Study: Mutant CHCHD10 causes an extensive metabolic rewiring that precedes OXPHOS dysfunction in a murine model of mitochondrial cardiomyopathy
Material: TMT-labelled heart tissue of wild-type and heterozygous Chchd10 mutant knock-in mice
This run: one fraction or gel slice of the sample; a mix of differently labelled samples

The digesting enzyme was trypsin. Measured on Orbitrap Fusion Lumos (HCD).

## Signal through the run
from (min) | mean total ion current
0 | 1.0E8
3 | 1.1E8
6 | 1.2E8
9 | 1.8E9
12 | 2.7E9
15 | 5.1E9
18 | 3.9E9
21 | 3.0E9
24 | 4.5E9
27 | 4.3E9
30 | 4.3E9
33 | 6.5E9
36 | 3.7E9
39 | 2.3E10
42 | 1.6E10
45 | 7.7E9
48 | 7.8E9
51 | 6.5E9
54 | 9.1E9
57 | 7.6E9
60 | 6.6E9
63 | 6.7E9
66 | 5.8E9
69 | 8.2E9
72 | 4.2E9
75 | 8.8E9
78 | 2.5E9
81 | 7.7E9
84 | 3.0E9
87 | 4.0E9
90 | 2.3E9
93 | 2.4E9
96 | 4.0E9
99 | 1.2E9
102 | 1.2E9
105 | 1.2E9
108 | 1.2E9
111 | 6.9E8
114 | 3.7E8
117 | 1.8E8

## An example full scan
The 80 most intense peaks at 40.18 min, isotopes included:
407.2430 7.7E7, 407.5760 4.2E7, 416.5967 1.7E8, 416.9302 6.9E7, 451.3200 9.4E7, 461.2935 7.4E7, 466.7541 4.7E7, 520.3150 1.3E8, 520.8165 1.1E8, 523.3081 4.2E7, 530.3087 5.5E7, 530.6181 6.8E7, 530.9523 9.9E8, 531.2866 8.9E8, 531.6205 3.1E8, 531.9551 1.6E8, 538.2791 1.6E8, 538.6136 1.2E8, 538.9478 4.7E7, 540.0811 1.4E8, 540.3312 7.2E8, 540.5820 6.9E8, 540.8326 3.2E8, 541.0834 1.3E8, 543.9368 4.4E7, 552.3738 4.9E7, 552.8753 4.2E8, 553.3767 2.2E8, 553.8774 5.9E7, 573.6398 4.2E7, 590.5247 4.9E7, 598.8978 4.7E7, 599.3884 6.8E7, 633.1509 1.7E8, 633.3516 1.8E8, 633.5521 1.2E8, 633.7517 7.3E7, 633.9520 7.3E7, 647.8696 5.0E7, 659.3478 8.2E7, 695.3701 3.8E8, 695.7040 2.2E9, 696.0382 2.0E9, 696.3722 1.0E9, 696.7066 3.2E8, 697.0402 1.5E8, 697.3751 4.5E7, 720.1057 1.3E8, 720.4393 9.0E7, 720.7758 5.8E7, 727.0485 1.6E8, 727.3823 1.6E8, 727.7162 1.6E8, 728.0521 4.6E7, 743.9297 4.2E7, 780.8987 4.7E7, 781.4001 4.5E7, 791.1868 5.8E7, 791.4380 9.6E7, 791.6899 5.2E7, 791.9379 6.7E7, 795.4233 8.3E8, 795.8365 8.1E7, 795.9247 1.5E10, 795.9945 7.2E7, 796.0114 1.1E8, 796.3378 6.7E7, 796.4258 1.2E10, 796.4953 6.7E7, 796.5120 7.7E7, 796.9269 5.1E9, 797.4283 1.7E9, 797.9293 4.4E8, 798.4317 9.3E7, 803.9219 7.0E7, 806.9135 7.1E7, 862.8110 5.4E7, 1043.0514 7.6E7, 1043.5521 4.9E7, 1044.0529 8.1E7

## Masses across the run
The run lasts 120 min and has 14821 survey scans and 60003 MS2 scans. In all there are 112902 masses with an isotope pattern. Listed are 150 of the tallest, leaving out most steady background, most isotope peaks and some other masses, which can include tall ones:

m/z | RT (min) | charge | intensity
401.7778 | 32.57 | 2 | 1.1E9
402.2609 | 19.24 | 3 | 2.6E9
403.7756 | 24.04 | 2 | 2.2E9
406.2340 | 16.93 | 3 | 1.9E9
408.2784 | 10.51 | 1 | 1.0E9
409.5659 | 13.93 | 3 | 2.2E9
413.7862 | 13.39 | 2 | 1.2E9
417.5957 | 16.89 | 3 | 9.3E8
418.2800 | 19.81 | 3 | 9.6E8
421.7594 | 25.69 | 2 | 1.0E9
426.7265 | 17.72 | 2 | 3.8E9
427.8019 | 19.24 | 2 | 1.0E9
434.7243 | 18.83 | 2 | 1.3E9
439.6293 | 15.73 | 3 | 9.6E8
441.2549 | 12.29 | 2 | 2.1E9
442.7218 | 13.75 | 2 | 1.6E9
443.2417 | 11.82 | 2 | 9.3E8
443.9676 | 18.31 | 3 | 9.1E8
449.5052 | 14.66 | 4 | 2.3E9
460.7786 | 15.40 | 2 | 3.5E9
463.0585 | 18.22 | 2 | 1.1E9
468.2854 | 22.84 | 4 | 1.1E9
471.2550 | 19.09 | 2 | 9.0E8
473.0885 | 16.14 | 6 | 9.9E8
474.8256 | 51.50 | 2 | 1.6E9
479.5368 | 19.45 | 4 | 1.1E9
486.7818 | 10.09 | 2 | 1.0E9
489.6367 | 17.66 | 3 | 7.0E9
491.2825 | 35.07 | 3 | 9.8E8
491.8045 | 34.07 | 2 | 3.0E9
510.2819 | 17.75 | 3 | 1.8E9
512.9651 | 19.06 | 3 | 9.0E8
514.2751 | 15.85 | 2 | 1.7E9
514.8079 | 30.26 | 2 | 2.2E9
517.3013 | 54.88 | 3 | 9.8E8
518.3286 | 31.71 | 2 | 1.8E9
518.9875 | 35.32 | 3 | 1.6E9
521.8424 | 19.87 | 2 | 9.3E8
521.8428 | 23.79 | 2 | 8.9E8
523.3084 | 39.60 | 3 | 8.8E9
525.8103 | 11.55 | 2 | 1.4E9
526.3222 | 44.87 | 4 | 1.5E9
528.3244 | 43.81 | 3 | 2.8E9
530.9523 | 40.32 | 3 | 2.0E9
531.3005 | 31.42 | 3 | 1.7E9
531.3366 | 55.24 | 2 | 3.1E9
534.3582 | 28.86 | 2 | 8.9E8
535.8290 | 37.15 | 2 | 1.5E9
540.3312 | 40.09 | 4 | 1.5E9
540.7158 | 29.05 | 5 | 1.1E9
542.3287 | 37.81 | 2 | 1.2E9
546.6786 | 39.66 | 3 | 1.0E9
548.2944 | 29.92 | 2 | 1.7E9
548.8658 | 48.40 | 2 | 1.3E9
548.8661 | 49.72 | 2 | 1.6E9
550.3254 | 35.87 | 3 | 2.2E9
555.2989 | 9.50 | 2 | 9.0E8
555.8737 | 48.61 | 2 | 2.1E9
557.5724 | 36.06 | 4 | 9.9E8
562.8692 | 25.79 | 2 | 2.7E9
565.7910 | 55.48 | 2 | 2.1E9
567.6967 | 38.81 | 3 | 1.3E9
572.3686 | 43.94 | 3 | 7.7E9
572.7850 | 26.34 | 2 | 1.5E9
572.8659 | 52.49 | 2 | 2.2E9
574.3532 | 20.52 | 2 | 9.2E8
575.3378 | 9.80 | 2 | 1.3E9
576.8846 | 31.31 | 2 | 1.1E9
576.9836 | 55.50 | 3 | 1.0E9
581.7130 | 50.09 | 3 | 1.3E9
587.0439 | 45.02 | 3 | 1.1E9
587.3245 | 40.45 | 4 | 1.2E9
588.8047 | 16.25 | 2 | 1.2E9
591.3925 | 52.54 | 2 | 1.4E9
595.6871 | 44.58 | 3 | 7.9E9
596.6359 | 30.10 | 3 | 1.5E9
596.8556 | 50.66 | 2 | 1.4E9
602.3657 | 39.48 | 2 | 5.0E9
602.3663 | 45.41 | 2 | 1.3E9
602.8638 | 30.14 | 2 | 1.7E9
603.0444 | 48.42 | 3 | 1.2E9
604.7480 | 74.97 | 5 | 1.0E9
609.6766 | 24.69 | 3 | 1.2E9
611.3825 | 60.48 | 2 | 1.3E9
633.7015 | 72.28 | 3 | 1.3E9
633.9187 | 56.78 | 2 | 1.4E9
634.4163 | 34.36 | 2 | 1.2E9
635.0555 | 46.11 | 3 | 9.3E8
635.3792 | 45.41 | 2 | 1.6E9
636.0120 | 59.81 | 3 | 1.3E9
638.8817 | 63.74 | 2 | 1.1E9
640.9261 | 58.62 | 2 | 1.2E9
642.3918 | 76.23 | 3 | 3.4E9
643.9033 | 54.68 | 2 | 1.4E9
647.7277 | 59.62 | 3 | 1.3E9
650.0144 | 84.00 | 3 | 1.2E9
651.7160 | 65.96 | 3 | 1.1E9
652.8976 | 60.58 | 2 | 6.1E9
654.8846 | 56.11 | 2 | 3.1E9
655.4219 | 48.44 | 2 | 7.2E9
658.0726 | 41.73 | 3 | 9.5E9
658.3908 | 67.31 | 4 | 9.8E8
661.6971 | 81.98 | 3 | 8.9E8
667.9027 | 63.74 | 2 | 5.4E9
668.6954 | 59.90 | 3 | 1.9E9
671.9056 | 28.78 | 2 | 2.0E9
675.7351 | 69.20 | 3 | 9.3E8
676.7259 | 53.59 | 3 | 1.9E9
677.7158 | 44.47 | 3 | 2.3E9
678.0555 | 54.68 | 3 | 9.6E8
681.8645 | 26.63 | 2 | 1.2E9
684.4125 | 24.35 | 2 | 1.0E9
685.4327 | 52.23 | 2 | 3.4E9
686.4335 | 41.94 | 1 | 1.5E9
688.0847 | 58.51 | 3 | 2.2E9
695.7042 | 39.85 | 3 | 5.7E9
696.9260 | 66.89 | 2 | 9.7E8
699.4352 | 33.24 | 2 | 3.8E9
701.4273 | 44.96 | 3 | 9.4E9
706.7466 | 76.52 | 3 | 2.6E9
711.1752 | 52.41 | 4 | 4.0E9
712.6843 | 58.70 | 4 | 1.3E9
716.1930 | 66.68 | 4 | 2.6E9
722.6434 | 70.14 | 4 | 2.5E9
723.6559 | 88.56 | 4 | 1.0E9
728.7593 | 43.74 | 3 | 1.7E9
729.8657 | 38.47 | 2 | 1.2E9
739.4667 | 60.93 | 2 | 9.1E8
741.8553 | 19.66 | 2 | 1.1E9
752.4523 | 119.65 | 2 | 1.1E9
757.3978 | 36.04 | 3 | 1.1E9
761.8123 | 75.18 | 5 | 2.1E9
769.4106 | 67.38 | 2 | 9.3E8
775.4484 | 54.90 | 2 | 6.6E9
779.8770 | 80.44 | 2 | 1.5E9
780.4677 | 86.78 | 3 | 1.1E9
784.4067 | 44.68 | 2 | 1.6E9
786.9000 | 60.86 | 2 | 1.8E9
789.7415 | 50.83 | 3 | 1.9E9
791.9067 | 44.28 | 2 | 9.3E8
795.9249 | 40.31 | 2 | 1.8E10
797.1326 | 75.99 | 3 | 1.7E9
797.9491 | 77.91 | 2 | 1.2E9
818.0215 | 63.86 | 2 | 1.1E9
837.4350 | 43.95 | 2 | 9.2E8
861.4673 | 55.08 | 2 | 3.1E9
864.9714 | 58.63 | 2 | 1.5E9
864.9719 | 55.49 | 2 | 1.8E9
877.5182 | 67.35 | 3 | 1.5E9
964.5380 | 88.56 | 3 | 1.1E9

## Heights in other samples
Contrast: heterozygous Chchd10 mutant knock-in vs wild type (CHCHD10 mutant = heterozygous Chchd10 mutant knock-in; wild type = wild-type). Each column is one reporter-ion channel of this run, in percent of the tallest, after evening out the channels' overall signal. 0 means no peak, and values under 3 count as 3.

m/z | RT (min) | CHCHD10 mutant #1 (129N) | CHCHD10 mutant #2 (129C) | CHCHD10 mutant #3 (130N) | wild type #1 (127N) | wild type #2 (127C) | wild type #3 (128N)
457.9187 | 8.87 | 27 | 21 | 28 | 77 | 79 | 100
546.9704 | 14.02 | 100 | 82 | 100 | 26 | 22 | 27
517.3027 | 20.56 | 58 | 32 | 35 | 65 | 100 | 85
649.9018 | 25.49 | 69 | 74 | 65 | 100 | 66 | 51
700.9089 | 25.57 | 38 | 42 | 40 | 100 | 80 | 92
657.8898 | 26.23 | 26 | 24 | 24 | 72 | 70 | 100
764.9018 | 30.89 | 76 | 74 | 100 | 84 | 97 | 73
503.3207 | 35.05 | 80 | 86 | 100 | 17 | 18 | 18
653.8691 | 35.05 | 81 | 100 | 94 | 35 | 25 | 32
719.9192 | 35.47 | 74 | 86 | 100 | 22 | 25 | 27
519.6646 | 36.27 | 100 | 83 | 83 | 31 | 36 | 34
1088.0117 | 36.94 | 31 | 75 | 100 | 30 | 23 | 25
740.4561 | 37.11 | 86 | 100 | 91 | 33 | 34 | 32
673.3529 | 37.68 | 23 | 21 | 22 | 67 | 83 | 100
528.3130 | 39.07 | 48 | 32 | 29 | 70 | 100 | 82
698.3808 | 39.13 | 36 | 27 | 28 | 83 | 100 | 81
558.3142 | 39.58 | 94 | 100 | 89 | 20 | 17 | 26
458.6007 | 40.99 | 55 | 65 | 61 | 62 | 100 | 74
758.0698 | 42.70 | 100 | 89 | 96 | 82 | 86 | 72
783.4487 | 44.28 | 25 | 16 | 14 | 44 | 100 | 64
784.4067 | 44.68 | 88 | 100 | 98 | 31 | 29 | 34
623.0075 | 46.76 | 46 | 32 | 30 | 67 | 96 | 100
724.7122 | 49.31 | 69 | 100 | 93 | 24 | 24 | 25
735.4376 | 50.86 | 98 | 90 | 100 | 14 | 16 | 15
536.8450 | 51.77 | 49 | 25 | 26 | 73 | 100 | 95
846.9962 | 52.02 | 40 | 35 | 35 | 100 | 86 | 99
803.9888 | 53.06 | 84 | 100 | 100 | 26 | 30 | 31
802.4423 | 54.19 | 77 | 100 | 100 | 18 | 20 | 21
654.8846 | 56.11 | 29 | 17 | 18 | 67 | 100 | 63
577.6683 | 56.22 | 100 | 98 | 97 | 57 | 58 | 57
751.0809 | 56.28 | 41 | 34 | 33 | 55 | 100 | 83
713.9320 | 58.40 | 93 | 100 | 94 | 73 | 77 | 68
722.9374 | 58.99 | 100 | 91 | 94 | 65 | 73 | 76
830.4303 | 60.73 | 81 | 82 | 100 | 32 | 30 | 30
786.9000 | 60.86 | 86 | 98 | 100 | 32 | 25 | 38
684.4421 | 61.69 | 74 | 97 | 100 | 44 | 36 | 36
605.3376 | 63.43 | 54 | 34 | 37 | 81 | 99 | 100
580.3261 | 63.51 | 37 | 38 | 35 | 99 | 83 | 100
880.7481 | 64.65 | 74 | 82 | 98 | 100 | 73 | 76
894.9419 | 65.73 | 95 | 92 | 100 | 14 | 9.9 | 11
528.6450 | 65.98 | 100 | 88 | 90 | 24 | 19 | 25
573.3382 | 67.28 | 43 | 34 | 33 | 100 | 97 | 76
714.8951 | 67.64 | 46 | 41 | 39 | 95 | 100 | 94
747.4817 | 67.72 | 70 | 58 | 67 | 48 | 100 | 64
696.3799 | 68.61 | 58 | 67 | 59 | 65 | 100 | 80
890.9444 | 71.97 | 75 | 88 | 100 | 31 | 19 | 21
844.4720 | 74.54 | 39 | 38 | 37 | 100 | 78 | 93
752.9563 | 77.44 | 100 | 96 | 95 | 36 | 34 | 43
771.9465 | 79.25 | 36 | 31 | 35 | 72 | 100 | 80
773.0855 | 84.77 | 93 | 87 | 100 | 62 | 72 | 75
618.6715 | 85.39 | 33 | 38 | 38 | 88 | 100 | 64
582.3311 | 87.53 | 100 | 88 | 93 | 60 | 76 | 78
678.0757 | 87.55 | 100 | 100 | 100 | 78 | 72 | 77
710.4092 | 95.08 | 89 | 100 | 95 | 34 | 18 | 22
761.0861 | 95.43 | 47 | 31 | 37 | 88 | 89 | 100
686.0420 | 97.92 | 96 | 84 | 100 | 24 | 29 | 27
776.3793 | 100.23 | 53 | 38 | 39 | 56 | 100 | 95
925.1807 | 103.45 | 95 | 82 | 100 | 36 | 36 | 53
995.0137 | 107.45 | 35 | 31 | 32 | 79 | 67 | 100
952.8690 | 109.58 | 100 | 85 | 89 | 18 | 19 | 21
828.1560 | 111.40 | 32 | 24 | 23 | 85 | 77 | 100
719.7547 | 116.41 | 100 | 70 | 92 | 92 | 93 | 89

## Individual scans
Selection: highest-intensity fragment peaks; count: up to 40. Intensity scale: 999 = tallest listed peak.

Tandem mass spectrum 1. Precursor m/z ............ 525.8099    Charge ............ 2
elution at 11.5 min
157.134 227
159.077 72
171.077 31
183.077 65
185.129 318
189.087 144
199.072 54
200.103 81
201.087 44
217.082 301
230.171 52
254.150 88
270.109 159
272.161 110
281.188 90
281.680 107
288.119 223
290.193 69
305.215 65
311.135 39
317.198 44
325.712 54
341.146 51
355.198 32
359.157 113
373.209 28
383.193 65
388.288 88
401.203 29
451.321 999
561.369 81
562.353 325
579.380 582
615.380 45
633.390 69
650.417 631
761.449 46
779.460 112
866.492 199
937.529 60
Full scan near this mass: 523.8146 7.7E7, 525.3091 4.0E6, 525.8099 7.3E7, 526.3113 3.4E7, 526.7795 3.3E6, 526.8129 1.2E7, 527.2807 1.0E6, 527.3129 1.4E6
Top candidate: IASEAQK(tmtpro)
Confidence: 98%
Peak labels:
* 157.134 = a2
* 159.077 = internal-AS
* 183.077 = internal-EA-H2O
* 185.129 = b2
* 189.087 = internal-SE-CO
* 199.072 = internal-SE-H2O
* 200.103 = internal-AQ
* 201.087 = internal-EA
* 217.082 = internal-SE
* 254.150 = b3-H2O
* 270.109 = internal-ASE-H2O
* 272.161 = b3
* 288.119 = internal-ASE
* 305.215 = tag ion
* 359.157 = internal-ASEA
* 373.209 = a4
* 383.193 = b4-H2O
* 401.203 = b4
* 451.321 = y1
* 561.369 = y2-H2O
* 562.353 = y2-NH3
* 579.380 = y2
* 633.390 = y3-NH3
* 650.417 = y3
* 761.449 = y4-H2O
* 779.460 = y4
* 866.492 = y5
* 937.529 = y6

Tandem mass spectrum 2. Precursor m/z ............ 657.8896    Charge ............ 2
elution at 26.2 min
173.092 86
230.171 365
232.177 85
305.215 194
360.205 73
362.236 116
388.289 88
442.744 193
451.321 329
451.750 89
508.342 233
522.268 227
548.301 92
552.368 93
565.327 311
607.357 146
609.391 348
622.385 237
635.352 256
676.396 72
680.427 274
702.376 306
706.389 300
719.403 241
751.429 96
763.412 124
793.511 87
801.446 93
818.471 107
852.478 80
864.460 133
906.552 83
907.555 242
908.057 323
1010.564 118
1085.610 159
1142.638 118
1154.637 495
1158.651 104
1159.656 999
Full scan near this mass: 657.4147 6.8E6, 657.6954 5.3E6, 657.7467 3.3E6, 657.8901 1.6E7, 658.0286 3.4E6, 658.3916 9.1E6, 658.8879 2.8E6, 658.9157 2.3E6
Top candidate: (tmtpro)-GC(cam)IAGTK(tmtpro)
Confidence: 99%
Peak labels:
* 305.215 = tag ion
* 362.236 = b1
* 451.321 = y1
* 522.268 = b2
* 552.368 = y2
* 607.357 = a3
* 609.391 = y3
* 635.352 = b3
* 680.427 = y4
* 706.389 = b4
* 763.412 = b5
* 793.511 = y5
* 864.460 = b6

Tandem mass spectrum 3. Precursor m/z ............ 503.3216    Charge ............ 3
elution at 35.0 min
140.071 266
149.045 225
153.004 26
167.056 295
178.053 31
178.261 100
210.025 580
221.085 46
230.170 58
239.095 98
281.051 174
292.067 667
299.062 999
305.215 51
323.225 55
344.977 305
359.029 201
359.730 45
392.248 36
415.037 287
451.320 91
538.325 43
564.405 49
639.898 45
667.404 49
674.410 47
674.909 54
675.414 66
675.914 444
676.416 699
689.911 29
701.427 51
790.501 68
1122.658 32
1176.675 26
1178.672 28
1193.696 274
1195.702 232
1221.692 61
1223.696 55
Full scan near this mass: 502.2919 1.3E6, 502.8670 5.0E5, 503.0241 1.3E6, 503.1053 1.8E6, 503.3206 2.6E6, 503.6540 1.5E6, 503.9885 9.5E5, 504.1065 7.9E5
Top candidate: (tmtpro)-SIGRPELK(tmtpro)
Confidence: 90%
Peak labels:
* 305.215 = tag ion
* 359.730 = b4(2+)
* 392.248 = b1
* 451.320 = y1
* 564.405 = y2
* 676.416 = y3-NH3
* 701.427 = b4-NH3
* 790.501 = y4

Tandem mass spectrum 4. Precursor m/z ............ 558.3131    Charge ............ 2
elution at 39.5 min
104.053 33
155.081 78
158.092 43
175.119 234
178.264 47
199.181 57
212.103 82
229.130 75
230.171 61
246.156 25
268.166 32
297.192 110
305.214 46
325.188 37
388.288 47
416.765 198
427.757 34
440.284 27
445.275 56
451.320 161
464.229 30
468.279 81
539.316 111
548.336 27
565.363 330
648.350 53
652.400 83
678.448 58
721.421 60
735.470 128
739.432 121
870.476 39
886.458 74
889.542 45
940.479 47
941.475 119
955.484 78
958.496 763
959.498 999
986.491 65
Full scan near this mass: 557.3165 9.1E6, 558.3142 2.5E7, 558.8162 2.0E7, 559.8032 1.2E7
Top candidate: (tmtpro)-YAISMAR
Confidence: 99%
Peak labels:
* 104.053 = M immonium
* 158.092 = y1-NH3
* 175.119 = y1
* 229.130 = y2-NH3
* 246.156 = y2
* 305.214 = tag ion
* 440.284 = a1
* 464.229 = y4
* 468.279 = b1
* 539.316 = b2
* 648.350 = y6
* 652.400 = b3
* 721.421 = b4-H2O
* 739.432 = b4
* 870.476 = b5

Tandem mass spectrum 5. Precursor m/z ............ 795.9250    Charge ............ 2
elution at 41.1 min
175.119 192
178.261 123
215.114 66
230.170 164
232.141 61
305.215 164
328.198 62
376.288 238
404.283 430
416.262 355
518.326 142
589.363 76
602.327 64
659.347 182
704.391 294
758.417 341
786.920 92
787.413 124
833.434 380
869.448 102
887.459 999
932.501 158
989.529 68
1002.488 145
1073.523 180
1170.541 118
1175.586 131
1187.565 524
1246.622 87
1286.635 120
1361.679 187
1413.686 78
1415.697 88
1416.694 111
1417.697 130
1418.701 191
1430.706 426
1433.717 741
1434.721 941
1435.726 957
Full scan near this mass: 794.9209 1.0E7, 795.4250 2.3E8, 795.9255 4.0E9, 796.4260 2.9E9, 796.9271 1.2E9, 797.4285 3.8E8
Top candidate: (tmtpro)-VNADEVGGEALGR
Confidence: 99%
Peak labels:
* 175.119 = y1
* 215.114 = y2-NH3
* 232.141 = y2
* 305.215 = tag ion
* 328.198 = y3-NH3
* 376.288 = a1
* 404.283 = b1
* 416.262 = y4
* 518.326 = b2
* 589.363 = b3
* 602.327 = y6
* 659.347 = y7
* 704.391 = b4
* 758.417 = y8
* 786.920 = p-H2O(2+)
* 787.413 = p-NH3(2+)
* 833.434 = b5
* 869.448 = y9-H2O
* 887.459 = y9
* 932.501 = b6
* 989.529 = b7
* 1002.488 = y10
* 1073.523 = y11
* 1170.541 = y12-NH3
* 1175.586 = b9
* 1187.565 = y12
* 1246.622 = b10

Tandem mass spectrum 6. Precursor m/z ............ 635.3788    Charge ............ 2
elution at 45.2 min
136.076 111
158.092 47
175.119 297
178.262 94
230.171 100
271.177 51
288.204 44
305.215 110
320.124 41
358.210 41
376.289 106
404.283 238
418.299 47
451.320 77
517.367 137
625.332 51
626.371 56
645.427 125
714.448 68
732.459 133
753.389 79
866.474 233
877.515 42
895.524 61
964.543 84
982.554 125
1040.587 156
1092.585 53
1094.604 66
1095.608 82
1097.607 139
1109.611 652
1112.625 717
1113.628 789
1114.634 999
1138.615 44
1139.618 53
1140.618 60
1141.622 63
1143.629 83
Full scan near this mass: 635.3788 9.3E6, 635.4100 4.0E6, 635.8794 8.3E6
Top candidate: (tmtpro)-VIQSYSIR
Confidence: 99%
Peak labels:
* 136.076 = Y immonium
* 158.092 = y1-NH3
* 175.119 = y1
* 271.177 = y2-NH3
* 288.204 = y2
* 305.215 = tag ion
* 358.210 = y3-NH3
* 376.289 = a1
* 404.283 = b1
* 517.367 = b2
* 625.332 = y5
* 626.371 = p-H2O(2+)
* 645.427 = b3
* 714.448 = b4-H2O
* 732.459 = b4
* 753.389 = y6
* 866.474 = y7
* 877.515 = b5-H2O
* 895.524 = b5
* 964.543 = b6-H2O
* 982.554 = b6

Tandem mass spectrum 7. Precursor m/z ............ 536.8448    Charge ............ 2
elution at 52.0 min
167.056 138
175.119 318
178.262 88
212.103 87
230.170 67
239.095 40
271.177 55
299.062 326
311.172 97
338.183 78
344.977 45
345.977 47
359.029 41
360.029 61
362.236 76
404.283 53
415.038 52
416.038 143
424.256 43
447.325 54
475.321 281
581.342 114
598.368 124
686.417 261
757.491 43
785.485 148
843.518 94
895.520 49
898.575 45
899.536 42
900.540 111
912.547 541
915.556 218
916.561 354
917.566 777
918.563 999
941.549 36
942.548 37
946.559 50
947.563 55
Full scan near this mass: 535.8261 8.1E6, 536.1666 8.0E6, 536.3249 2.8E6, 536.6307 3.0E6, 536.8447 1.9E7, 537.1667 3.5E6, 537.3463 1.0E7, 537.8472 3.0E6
Top candidate: (tmtpro)-GIPNVLR
Confidence: 98%
Peak labels:
* 175.119 = y1
* 271.177 = y2-NH3
* 311.172 = internal-PNV
* 362.236 = b1
* 424.256 = internal-IPNV
* 447.325 = a2
* 475.321 = b2
* 581.342 = y5-NH3
* 598.368 = y5
* 686.417 = b4
* 757.491 = a5
* 785.485 = b5
* 898.575 = b6

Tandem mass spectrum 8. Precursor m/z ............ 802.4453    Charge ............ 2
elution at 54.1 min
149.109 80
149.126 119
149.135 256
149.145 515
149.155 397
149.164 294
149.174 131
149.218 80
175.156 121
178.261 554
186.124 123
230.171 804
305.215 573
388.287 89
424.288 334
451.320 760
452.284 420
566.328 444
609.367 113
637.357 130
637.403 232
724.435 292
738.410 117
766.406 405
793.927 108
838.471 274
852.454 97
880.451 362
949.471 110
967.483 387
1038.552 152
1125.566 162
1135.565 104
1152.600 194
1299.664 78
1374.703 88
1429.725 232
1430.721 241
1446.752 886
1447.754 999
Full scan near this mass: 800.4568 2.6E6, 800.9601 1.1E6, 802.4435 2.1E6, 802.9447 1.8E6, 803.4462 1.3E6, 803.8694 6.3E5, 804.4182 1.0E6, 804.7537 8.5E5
Top candidate: (tmtpro)-FNAENSWK(tmtpro)
Confidence: 99%
Peak labels:
* 305.215 = tag ion
* 424.288 = a1
* 451.320 = y1
* 452.284 = b1
* 566.328 = b2
* 609.367 = a3
* 637.403 = y2
* 724.435 = y3
* 738.410 = a4
* 766.406 = b4
* 793.927 = p-NH3(2+)
* 838.471 = y4
* 852.454 = a5
* 880.451 = b5
* 949.471 = b6-H2O
* 967.483 = b6
* 1038.552 = y6
* 1152.600 = y7

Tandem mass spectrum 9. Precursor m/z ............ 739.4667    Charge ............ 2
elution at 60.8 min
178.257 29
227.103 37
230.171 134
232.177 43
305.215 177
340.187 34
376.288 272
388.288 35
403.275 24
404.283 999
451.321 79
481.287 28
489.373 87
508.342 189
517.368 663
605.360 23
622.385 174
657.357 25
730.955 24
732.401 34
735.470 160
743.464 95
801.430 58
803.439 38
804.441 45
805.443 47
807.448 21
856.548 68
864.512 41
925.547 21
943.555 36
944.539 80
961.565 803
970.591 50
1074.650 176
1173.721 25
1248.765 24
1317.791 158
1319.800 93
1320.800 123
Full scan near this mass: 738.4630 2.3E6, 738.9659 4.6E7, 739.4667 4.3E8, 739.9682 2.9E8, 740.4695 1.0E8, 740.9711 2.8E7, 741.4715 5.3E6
Top candidate: (tmtpro)-VIPELNGK(tmtpro)
Confidence: 99%
Peak labels:
* 227.103 = internal-PE
* 305.215 = tag ion
* 340.187 = internal-IPE
* 376.288 = a1
* 404.283 = b1
* 451.321 = y1
* 481.287 = y6(2+)
* 489.373 = a2
* 508.342 = y2
* 517.368 = b2
* 605.360 = y3-NH3
* 622.385 = y3
* 730.955 = p-NH3(2+)
* 735.470 = y4
* 743.464 = b4
* 856.548 = b5
* 864.512 = y5
* 943.555 = y6-H2O
* 944.539 = y6-NH3
* 961.565 = y6
* 970.591 = b6
* 1074.650 = y7

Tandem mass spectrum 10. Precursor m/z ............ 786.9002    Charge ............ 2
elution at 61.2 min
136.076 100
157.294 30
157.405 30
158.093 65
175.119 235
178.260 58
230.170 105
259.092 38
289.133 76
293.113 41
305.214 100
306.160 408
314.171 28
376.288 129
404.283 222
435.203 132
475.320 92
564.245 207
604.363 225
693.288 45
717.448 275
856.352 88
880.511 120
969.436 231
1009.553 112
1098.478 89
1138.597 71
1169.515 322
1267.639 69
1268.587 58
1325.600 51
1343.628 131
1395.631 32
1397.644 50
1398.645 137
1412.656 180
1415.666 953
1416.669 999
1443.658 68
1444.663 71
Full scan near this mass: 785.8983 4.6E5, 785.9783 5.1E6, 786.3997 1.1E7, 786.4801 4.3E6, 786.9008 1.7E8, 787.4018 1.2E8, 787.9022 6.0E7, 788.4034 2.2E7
Top candidate: (tmtpro)-VAELYEEEMR
Confidence: 99%
Peak labels:
* 136.076 = Y immonium
* 158.093 = y1-NH3
* 175.119 = y1
* 259.092 = internal-EE
* 289.133 = y2-NH3
* 293.113 = internal-YE
* 305.214 = tag ion
* 306.160 = y2
* 314.171 = internal-AEL
* 376.288 = a1
* 404.283 = b1
* 435.203 = y3
* 475.320 = b2
* 564.245 = y4
* 604.363 = b3
* 693.288 = y5
* 717.448 = b4
* 856.352 = y6
* 880.511 = b5
* 969.436 = y7
* 1009.553 = b6
* 1098.478 = y8
* 1138.597 = b7
* 1169.515 = y9
* 1267.639 = b8

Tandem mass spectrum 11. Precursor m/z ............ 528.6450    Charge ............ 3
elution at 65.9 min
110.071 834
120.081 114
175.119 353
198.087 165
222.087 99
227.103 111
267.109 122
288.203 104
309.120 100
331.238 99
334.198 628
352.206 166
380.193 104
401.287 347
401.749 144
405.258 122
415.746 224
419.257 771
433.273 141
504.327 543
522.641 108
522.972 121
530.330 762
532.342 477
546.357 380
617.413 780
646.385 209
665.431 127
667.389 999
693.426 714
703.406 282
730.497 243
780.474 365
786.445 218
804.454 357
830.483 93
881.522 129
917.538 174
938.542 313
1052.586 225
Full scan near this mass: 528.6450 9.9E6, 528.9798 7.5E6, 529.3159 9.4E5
Top candidate: (tmtpro)-NLNGTLHELLR
Confidence: 99%
Peak labels:
* 110.071 = H immonium
* 175.119 = y1
* 267.109 = internal-HE
* 288.203 = y2
* 334.198 = y5(2+)
* 380.193 = internal-LHE
* 401.287 = y3
* 419.257 = b1
* 522.641 = p-H2O(3+)
* 522.972 = p-NH3(3+)
* 530.330 = y4
* 532.342 = b2
* 646.385 = b3
* 667.389 = y5
* 703.406 = b4
* 780.474 = y6
* 786.445 = b5-H2O
* 804.454 = b5
* 881.522 = y7
* 917.538 = b6
* 938.542 = y8
* 1052.586 = y9

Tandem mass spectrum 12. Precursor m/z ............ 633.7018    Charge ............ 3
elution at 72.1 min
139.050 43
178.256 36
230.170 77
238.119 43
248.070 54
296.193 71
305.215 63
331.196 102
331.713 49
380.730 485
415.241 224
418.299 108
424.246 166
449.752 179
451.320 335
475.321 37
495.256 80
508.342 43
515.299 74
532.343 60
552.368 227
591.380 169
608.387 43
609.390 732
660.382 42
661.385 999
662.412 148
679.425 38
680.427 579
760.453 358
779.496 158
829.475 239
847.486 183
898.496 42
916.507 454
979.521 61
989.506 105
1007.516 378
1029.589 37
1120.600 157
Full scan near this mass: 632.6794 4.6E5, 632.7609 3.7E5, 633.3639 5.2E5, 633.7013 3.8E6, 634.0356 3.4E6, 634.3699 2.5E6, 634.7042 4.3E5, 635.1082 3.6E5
Top candidate: (tmtpro)-LGGEVSC(cam)LVAGTK(tmtpro)
Confidence: 99%
Peak labels:
* 248.070 = internal-SC(cam)
* 296.193 = y3-H2O(2+)
* 305.215 = tag ion
* 331.713 = y4-H2O(2+)
* 418.299 = b1
* 451.320 = y1
* 475.321 = b2
* 532.343 = b3
* 552.368 = y2
* 591.380 = y3-H2O
* 609.390 = y3
* 661.385 = b4
* 662.412 = y4-H2O
* 680.427 = y4
* 760.453 = b5
* 779.496 = y5
* 829.475 = b6-H2O
* 847.486 = b6
* 979.521 = a7
* 989.506 = b7-H2O
* 1007.516 = b7
* 1120.600 = b8

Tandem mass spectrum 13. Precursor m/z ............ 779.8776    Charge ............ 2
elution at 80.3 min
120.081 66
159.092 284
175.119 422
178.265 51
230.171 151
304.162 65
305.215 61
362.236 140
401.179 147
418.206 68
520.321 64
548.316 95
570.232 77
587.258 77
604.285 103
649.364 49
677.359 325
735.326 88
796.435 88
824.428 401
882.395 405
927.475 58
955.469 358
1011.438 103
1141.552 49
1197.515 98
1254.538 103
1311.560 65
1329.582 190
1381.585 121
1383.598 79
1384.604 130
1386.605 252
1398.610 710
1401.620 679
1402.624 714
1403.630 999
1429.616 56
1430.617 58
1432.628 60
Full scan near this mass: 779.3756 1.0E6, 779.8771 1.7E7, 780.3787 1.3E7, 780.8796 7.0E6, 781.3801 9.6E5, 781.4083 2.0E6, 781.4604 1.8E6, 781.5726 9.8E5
Top candidate: (tmtpro)-GWEFMWNER
Confidence: 99%
Peak labels:
* 120.081 = F immonium
* 159.092 = W immonium
* 175.119 = y1
* 304.162 = y2
* 305.215 = tag ion
* 362.236 = b1
* 401.179 = y3-NH3
* 418.206 = y3
* 520.321 = a2
* 548.316 = b2
* 587.258 = y4-NH3
* 604.285 = y4
* 649.364 = a3
* 677.359 = b3
* 735.326 = y5
* 796.435 = a4
* 824.428 = b4
* 882.395 = y6
* 927.475 = a5
* 955.469 = b5
* 1011.438 = y7
* 1141.552 = b6
* 1197.515 = y8

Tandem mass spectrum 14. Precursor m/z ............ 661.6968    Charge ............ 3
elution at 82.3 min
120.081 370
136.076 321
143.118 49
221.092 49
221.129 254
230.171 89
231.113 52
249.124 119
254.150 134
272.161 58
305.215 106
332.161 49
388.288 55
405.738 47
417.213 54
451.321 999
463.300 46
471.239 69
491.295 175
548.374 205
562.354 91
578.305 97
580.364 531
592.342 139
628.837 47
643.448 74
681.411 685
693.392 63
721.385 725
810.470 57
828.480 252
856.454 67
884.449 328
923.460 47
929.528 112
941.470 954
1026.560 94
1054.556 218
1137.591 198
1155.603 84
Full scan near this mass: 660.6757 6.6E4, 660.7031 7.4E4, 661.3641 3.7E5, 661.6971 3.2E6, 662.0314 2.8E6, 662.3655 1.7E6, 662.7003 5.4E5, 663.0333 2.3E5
Top candidate: (tmtpro)-WTEYGLTFTEK(tmtpro)
Confidence: 99%
Peak labels:
* 120.081 = F immonium
* 136.076 = Y immonium
* 221.092 = internal-YG
* 221.129 = internal-TF-CO
* 231.113 = internal-TF-H2O
* 249.124 = internal-TF
* 254.150 = internal-GLT-H2O
* 272.161 = internal-GLT
* 305.215 = tag ion
* 405.738 = y4-H2O(2+)
* 451.321 = y1
* 463.300 = a1
* 491.295 = b1
* 562.354 = y2-H2O
* 580.364 = y2
* 592.342 = b2
* 681.411 = y3
* 693.392 = a3
* 721.385 = b3
* 810.470 = y4-H2O
* 828.480 = y4
* 856.454 = a4
* 884.449 = b4
* 923.460 = b5-H2O
* 929.528 = y5
* 941.470 = b5
* 1026.560 = a6
* 1054.556 = b6
* 1137.591 = b7-H2O
* 1155.603 = b7

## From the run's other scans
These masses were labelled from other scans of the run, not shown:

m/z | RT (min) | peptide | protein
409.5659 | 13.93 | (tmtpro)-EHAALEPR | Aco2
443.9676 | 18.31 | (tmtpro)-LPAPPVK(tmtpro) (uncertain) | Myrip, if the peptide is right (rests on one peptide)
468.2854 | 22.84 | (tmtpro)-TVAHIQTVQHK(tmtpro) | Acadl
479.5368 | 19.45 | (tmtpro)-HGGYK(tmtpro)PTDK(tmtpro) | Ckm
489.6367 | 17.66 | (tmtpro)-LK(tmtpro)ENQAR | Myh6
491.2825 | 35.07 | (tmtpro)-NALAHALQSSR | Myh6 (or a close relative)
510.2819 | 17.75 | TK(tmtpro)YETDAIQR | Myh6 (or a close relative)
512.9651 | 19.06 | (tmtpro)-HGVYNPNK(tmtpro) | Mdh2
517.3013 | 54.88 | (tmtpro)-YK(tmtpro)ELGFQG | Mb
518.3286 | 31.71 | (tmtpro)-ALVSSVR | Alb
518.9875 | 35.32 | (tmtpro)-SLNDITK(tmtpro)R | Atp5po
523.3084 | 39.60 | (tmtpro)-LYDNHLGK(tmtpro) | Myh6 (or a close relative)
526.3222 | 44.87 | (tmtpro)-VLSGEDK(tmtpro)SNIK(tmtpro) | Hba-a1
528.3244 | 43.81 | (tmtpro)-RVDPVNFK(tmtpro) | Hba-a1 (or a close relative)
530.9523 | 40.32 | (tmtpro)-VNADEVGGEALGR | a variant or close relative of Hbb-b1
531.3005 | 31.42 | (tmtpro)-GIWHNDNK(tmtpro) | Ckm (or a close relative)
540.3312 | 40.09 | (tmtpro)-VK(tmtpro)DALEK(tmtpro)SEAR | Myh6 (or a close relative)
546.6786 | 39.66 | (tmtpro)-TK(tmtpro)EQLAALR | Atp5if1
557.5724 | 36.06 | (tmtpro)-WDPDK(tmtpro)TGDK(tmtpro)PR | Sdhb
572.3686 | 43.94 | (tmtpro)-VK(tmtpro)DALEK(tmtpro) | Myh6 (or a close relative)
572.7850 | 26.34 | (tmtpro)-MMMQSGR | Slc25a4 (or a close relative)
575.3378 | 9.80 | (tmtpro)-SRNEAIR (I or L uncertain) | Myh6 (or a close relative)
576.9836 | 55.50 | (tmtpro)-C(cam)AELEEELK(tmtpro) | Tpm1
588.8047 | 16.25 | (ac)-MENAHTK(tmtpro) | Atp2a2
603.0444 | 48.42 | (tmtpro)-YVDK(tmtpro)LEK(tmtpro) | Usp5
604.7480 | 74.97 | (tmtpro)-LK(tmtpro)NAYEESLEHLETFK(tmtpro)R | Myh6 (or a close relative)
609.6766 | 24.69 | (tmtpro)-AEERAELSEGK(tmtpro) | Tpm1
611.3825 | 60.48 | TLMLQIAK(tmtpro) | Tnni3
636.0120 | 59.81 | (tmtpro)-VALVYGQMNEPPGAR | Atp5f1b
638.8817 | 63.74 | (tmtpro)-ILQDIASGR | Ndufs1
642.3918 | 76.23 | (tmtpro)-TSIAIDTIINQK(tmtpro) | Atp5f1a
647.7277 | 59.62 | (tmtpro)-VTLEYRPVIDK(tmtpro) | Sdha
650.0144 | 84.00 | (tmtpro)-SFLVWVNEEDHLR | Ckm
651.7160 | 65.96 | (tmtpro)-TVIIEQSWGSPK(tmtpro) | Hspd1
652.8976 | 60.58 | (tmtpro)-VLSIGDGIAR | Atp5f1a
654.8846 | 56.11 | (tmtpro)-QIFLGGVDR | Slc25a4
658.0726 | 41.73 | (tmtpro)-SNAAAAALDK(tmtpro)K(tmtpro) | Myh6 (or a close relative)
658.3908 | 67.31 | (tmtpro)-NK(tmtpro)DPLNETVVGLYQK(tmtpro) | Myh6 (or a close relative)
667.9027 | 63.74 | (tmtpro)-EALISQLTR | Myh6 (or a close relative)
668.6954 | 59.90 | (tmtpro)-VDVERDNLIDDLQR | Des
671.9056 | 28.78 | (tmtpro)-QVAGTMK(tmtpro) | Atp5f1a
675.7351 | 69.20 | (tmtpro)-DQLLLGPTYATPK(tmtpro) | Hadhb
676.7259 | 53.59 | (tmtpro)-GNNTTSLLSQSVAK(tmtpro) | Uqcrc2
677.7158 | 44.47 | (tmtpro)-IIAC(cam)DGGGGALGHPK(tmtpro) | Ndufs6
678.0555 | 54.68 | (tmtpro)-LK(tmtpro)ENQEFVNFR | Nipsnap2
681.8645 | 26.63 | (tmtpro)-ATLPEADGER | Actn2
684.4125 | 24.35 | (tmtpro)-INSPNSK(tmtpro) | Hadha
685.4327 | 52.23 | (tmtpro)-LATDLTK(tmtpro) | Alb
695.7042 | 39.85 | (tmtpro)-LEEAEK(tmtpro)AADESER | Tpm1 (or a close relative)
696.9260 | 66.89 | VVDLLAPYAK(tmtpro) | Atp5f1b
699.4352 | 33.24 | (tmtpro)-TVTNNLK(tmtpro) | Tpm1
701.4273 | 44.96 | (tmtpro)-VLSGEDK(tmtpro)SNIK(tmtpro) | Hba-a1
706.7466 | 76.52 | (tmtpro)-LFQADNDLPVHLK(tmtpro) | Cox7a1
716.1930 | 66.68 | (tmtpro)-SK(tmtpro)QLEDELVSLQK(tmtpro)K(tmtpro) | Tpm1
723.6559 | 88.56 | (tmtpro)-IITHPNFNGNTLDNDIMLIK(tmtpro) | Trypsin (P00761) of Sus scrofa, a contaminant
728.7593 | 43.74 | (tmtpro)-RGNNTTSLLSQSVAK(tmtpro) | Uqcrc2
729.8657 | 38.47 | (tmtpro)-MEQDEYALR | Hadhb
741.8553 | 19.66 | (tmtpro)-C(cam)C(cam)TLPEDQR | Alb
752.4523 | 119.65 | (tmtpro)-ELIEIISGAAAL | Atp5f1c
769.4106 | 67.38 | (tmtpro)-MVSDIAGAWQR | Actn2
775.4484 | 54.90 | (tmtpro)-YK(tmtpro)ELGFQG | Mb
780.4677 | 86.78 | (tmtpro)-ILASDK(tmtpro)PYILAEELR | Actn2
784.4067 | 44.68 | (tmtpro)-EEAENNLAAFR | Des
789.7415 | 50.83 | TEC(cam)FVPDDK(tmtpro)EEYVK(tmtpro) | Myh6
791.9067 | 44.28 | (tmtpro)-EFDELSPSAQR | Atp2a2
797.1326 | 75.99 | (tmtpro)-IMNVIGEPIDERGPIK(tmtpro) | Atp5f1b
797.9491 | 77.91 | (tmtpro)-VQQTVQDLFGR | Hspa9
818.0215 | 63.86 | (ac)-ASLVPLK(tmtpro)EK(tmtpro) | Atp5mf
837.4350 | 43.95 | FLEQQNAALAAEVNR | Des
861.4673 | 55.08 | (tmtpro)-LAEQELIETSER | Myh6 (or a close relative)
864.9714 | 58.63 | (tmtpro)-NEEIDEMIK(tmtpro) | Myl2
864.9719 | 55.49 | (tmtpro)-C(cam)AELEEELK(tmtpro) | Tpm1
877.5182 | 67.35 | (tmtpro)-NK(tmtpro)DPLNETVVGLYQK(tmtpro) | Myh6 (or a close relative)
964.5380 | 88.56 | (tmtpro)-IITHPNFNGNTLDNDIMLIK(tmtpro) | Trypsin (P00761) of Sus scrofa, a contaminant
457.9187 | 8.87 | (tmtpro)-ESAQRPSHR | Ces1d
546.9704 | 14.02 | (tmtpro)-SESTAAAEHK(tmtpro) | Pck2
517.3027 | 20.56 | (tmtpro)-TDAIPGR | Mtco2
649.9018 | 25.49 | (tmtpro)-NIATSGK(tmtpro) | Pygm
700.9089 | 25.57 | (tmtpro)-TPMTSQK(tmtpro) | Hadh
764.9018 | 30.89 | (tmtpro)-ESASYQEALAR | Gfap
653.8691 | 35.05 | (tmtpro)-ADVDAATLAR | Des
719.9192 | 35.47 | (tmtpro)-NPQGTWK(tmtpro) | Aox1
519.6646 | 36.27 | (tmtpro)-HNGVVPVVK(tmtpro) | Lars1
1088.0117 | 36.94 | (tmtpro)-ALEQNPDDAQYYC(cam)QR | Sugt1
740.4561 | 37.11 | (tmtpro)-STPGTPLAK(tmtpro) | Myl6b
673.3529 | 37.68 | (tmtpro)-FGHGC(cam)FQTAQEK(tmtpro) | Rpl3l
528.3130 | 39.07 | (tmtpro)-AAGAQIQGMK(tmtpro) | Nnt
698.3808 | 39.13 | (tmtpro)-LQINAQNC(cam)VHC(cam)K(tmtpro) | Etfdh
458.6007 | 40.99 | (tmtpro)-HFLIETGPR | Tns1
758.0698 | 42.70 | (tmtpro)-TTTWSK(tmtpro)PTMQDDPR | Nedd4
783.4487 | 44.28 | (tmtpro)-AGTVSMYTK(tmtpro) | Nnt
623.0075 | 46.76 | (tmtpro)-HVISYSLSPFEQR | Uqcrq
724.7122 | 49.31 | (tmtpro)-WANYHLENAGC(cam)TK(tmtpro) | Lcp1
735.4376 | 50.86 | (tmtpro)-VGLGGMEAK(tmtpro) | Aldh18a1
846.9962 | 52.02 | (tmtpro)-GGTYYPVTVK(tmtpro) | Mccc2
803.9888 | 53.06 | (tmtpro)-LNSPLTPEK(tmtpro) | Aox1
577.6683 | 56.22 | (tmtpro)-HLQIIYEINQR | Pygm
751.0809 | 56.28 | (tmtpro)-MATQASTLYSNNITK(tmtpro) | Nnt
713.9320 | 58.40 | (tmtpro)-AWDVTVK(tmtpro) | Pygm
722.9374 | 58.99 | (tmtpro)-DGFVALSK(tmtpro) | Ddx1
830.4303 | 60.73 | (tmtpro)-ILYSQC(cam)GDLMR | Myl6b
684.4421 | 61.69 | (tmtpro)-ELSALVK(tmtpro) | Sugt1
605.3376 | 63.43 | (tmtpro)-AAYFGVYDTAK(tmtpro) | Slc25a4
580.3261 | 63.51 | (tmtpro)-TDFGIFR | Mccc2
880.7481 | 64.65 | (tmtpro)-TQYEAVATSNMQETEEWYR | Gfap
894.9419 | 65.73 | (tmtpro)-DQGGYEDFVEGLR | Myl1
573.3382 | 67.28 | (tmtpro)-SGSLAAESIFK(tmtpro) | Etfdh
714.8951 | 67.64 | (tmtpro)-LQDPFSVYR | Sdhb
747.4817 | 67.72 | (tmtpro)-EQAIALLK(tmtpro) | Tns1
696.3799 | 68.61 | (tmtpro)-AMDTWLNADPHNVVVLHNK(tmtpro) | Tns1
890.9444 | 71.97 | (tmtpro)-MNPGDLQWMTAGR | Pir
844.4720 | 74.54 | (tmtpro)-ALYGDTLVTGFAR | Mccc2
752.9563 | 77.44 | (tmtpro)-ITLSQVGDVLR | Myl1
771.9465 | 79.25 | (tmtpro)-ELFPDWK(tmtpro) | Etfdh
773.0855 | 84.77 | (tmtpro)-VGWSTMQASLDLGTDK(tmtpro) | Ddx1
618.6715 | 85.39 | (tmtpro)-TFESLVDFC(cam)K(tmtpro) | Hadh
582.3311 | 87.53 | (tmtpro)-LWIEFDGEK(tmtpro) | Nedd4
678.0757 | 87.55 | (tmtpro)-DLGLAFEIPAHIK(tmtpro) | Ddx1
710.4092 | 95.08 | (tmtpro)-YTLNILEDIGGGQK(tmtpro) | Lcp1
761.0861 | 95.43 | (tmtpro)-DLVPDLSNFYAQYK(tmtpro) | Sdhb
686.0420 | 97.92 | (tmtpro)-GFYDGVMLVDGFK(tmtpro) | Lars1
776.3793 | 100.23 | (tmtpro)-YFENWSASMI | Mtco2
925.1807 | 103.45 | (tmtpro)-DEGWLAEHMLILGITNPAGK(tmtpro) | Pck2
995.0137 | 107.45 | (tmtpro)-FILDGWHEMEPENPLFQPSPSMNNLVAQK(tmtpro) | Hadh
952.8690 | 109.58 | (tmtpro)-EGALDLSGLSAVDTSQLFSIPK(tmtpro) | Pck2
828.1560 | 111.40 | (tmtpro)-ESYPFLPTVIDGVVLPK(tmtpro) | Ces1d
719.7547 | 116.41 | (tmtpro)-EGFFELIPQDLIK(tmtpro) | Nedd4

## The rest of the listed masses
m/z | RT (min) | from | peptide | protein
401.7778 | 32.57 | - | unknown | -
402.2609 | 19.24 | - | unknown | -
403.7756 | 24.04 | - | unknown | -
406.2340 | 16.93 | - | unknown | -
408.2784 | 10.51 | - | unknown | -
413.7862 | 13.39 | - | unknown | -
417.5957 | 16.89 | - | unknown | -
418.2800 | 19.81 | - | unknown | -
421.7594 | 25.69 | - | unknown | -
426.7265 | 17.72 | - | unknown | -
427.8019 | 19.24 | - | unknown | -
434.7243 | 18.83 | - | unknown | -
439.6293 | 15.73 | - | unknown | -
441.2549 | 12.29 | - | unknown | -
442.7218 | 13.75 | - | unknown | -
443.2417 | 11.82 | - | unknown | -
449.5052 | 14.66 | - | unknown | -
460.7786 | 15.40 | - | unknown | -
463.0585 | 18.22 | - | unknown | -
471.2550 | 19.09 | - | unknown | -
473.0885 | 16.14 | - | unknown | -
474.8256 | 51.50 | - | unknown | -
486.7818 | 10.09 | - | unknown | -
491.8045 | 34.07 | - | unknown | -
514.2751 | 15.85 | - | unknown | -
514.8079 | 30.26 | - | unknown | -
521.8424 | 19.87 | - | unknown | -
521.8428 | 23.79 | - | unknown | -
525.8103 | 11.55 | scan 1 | IASEAQK(tmtpro) | Myh6 (or a close relative)
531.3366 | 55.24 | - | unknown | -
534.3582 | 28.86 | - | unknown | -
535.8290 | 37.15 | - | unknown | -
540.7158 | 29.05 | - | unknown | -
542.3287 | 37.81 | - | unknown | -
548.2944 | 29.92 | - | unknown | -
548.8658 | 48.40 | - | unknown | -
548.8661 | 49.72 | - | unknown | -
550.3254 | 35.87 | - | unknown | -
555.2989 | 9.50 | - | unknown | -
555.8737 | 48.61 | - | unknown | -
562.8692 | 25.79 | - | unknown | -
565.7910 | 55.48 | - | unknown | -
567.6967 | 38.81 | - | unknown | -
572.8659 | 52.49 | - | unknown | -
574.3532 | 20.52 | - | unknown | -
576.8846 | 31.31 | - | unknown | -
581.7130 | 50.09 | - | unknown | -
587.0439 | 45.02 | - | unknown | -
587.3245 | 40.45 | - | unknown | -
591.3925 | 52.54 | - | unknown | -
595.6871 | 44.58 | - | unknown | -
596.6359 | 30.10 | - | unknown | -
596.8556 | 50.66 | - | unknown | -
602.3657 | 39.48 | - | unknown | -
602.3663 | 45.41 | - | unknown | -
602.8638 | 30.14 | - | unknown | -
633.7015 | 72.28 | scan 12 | (tmtpro)-LGGEVSC(cam)LVAGTK(tmtpro) | Etfa
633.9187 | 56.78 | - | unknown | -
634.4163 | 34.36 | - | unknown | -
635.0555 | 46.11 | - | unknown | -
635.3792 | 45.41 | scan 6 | (tmtpro)-VIQSYSIR | Actn2
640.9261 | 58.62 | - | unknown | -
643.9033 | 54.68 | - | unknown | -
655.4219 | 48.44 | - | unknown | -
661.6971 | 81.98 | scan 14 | (tmtpro)-WTEYGLTFTEK(tmtpro) | Vdac1
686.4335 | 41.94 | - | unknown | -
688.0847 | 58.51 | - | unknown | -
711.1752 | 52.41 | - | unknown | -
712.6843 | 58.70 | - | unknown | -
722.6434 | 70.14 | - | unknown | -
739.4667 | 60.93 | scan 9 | (tmtpro)-VIPELNGK(tmtpro) | Gapdh
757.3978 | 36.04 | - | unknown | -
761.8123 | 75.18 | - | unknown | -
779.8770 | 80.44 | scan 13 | (tmtpro)-GWEFMWNER | Ckmt2 (or a close relative)
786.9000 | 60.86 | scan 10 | (tmtpro)-VAELYEEEMR | Des
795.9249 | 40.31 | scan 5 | (tmtpro)-VNADEVGGEALGR | a variant or close relative of Hbb-b1
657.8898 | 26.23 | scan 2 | (tmtpro)-GC(cam)IAGTK(tmtpro) | Rpl3l
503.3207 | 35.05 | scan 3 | (tmtpro)-SIGRPELK(tmtpro) | Pir
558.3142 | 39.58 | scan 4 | (tmtpro)-YAISMAR | Lcp1
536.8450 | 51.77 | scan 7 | (tmtpro)-GIPNVLR | Uqcrq
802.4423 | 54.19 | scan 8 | (tmtpro)-FNAENSWK(tmtpro) | Aox1
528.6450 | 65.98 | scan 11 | (tmtpro)-NLNGTLHELLR | Aldh18a1

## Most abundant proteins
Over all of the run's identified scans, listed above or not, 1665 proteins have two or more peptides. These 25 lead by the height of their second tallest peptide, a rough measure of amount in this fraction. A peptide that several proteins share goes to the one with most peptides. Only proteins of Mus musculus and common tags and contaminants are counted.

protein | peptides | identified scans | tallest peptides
Myosin-6 (Myh6, Q02566) | 165 | 468 | 9.5E9 8.8E9 7.7E9
Tropomyosin alpha-1 chain (Tpm1, P58771) | 26 | 62 | 5.7E9 4.6E9 3.8E9
ATP synthase F(1) complex subunit alpha, mitochondrial (Atp5f1a, Q03265) | 39 | 101 | 6.1E9 3.4E9 2.0E9
Alpha globin 1 (Hba-a1, Q91VB8) | 23 | 73 | 9.4E9 2.8E9 4.2E8
Desmin (Des, P31001) | 33 | 79 | 1.9E9 1.8E9 1.6E9
Albumin (Alb, P07724) | 29 | 50 | 3.4E9 1.8E9 1.1E9
ATP synthase F(1) complex catalytic subunit beta, mitochondrial (Atp5f1b, P56480) | 35 | 134 | 6.3E9 1.7E9 1.3E9
Cytochrome b-c1 complex subunit 2, mitochondrial (Uqcrc2, Q9DB77) | 14 | 42 | 1.9E9 1.7E9 2.7E8
ADP/ATP translocase 1 (Slc25a4, P48962) | 29 | 80 | 3.1E9 1.5E9 8.6E8
Actin, aortic smooth muscle (Acta2, P62737) (or a close relative) | 37 | 137 | 2.0E9 1.2E9 8.2E8
Alpha-actinin-2 (Actn2, Q9JI91) | 38 | 78 | 1.6E9 1.2E9 1.1E9
Creatine kinase M-type (Ckm, P07310) | 15 | 46 | 1.7E9 1.2E9 1.1E9
Sarcoplasmic/endoplasmic reticulum calcium ATPase 2 (Atp2a2, O55143) | 32 | 70 | 1.2E9 9.3E8 7.7E8
Trifunctional enzyme subunit beta, mitochondrial (Hadhb, Q99JY0) | 22 | 51 | 1.2E9 9.3E8 3.5E8
Succinate dehydrogenase [ubiquinone] iron-sulfur subunit, mitochondrial (Sdhb, Q9CQA3) | 11 | 25 | 9.9E8 8.5E8 7.9E8
60 kDa heat shock protein, mitochondrial (Hspd1, P63038) | 24 | 49 | 1.1E9 8.0E8 4.8E8
Hydroxyacyl-coenzyme A dehydrogenase, mitochondrial (Hadh, Q61425) | 14 | 52 | 7.3E8 7.1E8 5.3E7
Dihydrolipoyllysine-residue acetyltransferase component of pyruvate dehydrogenase complex, mitochondrial (Dlat, Q8BMF4) | 15 | 42 | 7.1E8 7.0E8 6.5E8
Myosin-binding protein C, cardiac-type (Mybpc3, O70468) | 41 | 78 | 6.7E8 6.6E8 4.6E8
Heat shock cognate 71 kDa protein (Hspa8, P63017) | 22 | 48 | 1.5E9 6.5E8 3.3E8
Aspartate aminotransferase, mitochondrial (Got2, P05202) | 23 | 45 | 1.4E9 6.5E8 5.2E8
Glyceraldehyde-3-phosphate dehydrogenase (Gapdh, P16858) | 16 | 53 | 9.1E8 6.2E8 4.7E8
Electron transfer flavoprotein subunit alpha, mitochondrial (Etfa, Q99LC5) | 14 | 21 | 1.3E9 6.2E8 5.5E8
Enoyl-CoA hydratase, mitochondrial (Echs1, Q8BH95) | 12 | 23 | 7.5E8 6.0E8 1.5E8
Acetyl-CoA acetyltransferase, mitochondrial (Acat1, Q8QZT1) | 27 | 46 | 1.4E9 5.9E8 4.3E8

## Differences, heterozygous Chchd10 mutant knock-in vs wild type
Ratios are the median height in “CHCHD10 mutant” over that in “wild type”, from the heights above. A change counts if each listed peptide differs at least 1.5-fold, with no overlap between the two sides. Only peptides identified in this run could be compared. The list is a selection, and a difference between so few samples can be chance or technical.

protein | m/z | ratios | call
Myosin light chain 1/3, skeletal muscle isoform (Myl1, P05977) | 894.9419, 752.9563 | 8.6, 2.7 | up in CHCHD10 mutant
Delta-1-pyrroline-5-carboxylate synthase (Aldh18a1, Q9Z110) | 528.6450, 735.4376 | 3.8, 6.5 | up in CHCHD10 mutant
Pirin (Pir, Q9D711) | 503.3207, 890.9444 | 4.8, 4.2 | up in CHCHD10 mutant
Plastin-2 (Lcp1, Q61233) | 558.3142, 710.4092, 724.7122 | 4.7, 4.3, 3.9 | up in CHCHD10 mutant
Phosphoenolpyruvate carboxykinase [GTP], mitochondrial (Pck2, Q8BH04) | 952.8690, 546.9704, 925.1807 | 4.7, 3.8, 2.6 | up in CHCHD10 mutant
Aldehyde oxidase 1 (Aox1, O54754) | 802.4423, 803.9888, 719.9192 | 5, 3.3, 3.4 | up in CHCHD10 mutant
Desmin (Des, P31001) | 786.9000, 784.4067, 653.8691 | 3.1, 3.2, 2.9 | up in CHCHD10 mutant
Leucine--tRNA ligase, cytoplasmic (Lars1, Q8BMJ2) | 519.6646, 686.0420 | 2.4, 3.6 | up in CHCHD10 mutant
Protein SGT1 homolog (Sugt1, Q9CX34) | 684.4421, 1088.0117 | 2.7, 3 | up in CHCHD10 mutant
Myosin light chain 6B (Myl6b, Q8CI43) | 830.4303, 740.4561 | 2.7, 2.8 | up in CHCHD10 mutant
ATP-dependent RNA helicase DDX1 (Ddx1, Q91VR5) | 722.9374, 678.0757, 773.0855 | 1.3, 1.3, 1.3 | no clear difference
Glycogen phosphorylase, muscle form (Pygm, Q9WUB3) | 649.9018, 577.6683, 713.9320 | 1, 1.7, 1.3 | no clear difference
E3 ubiquitin-protein ligase NEDD4 (Nedd4, P46935) | 719.7547, 758.0698, 582.3311 | 1, 1.2, 1.2 | no clear difference
Glial fibrillary acidic protein (Gfap, P03995) | 764.9018, 880.7481 | 0.9, 1.1 | no clear difference
Tensin-1 (Tns1, E9Q0S6) | 458.6007, 747.4817, 696.3799 | 0.82, 1, 0.74 | no clear difference
Hydroxyacyl-coenzyme A dehydrogenase, mitochondrial (Hadh, Q61425) | 700.9089, 618.6715, 995.0137 | 0.43, 0.43, 0.41 | down in CHCHD10 mutant
Succinate dehydrogenase [ubiquinone] iron-sulfur subunit, mitochondrial (Sdhb, Q9CQA3) | 714.8951, 761.0861 | 0.43, 0.42 | down in CHCHD10 mutant
Cytochrome c oxidase subunit 2 (Mtco2, P00405) | 517.3027, 776.3793 | 0.41, 0.41 | down in CHCHD10 mutant
NAD(P) transhydrogenase, mitochondrial (Nnt, Q61941) | 751.0809, 783.4487, 528.3130 | 0.41, 0.25, 0.39 | down in CHCHD10 mutant
Methylcrotonoyl-CoA carboxylase beta chain, mitochondrial (Mccc2, Q3ULD5) | 580.3261, 844.4720, 846.9962 | 0.37, 0.41, 0.35 | down in CHCHD10 mutant
Electron transfer flavoprotein-ubiquinone oxidoreductase, mitochondrial (Etfdh, Q921G7) | 771.9465, 698.3808, 573.3382 | 0.44, 0.34, 0.35 | down in CHCHD10 mutant
ADP/ATP translocase 1 (Slc25a4, P48962) | 654.8846, 605.3376 | 0.27, 0.37 | down in CHCHD10 mutant
Carboxylesterase 1D (Ces1d, Q8VCT4) | 828.1560, 457.9187 | 0.28, 0.34 | down in CHCHD10 mutant
Cytochrome b-c1 complex subunit 8 (Uqcrq, Q9CQ69) | 536.8450, 623.0075 | 0.27, 0.33 | down in CHCHD10 mutant
Large ribosomal subunit protein uL3-like (Rpl3l, E9PWZ3) | 657.8898, 673.3529 | 0.33, 0.27 | down in CHCHD10 mutant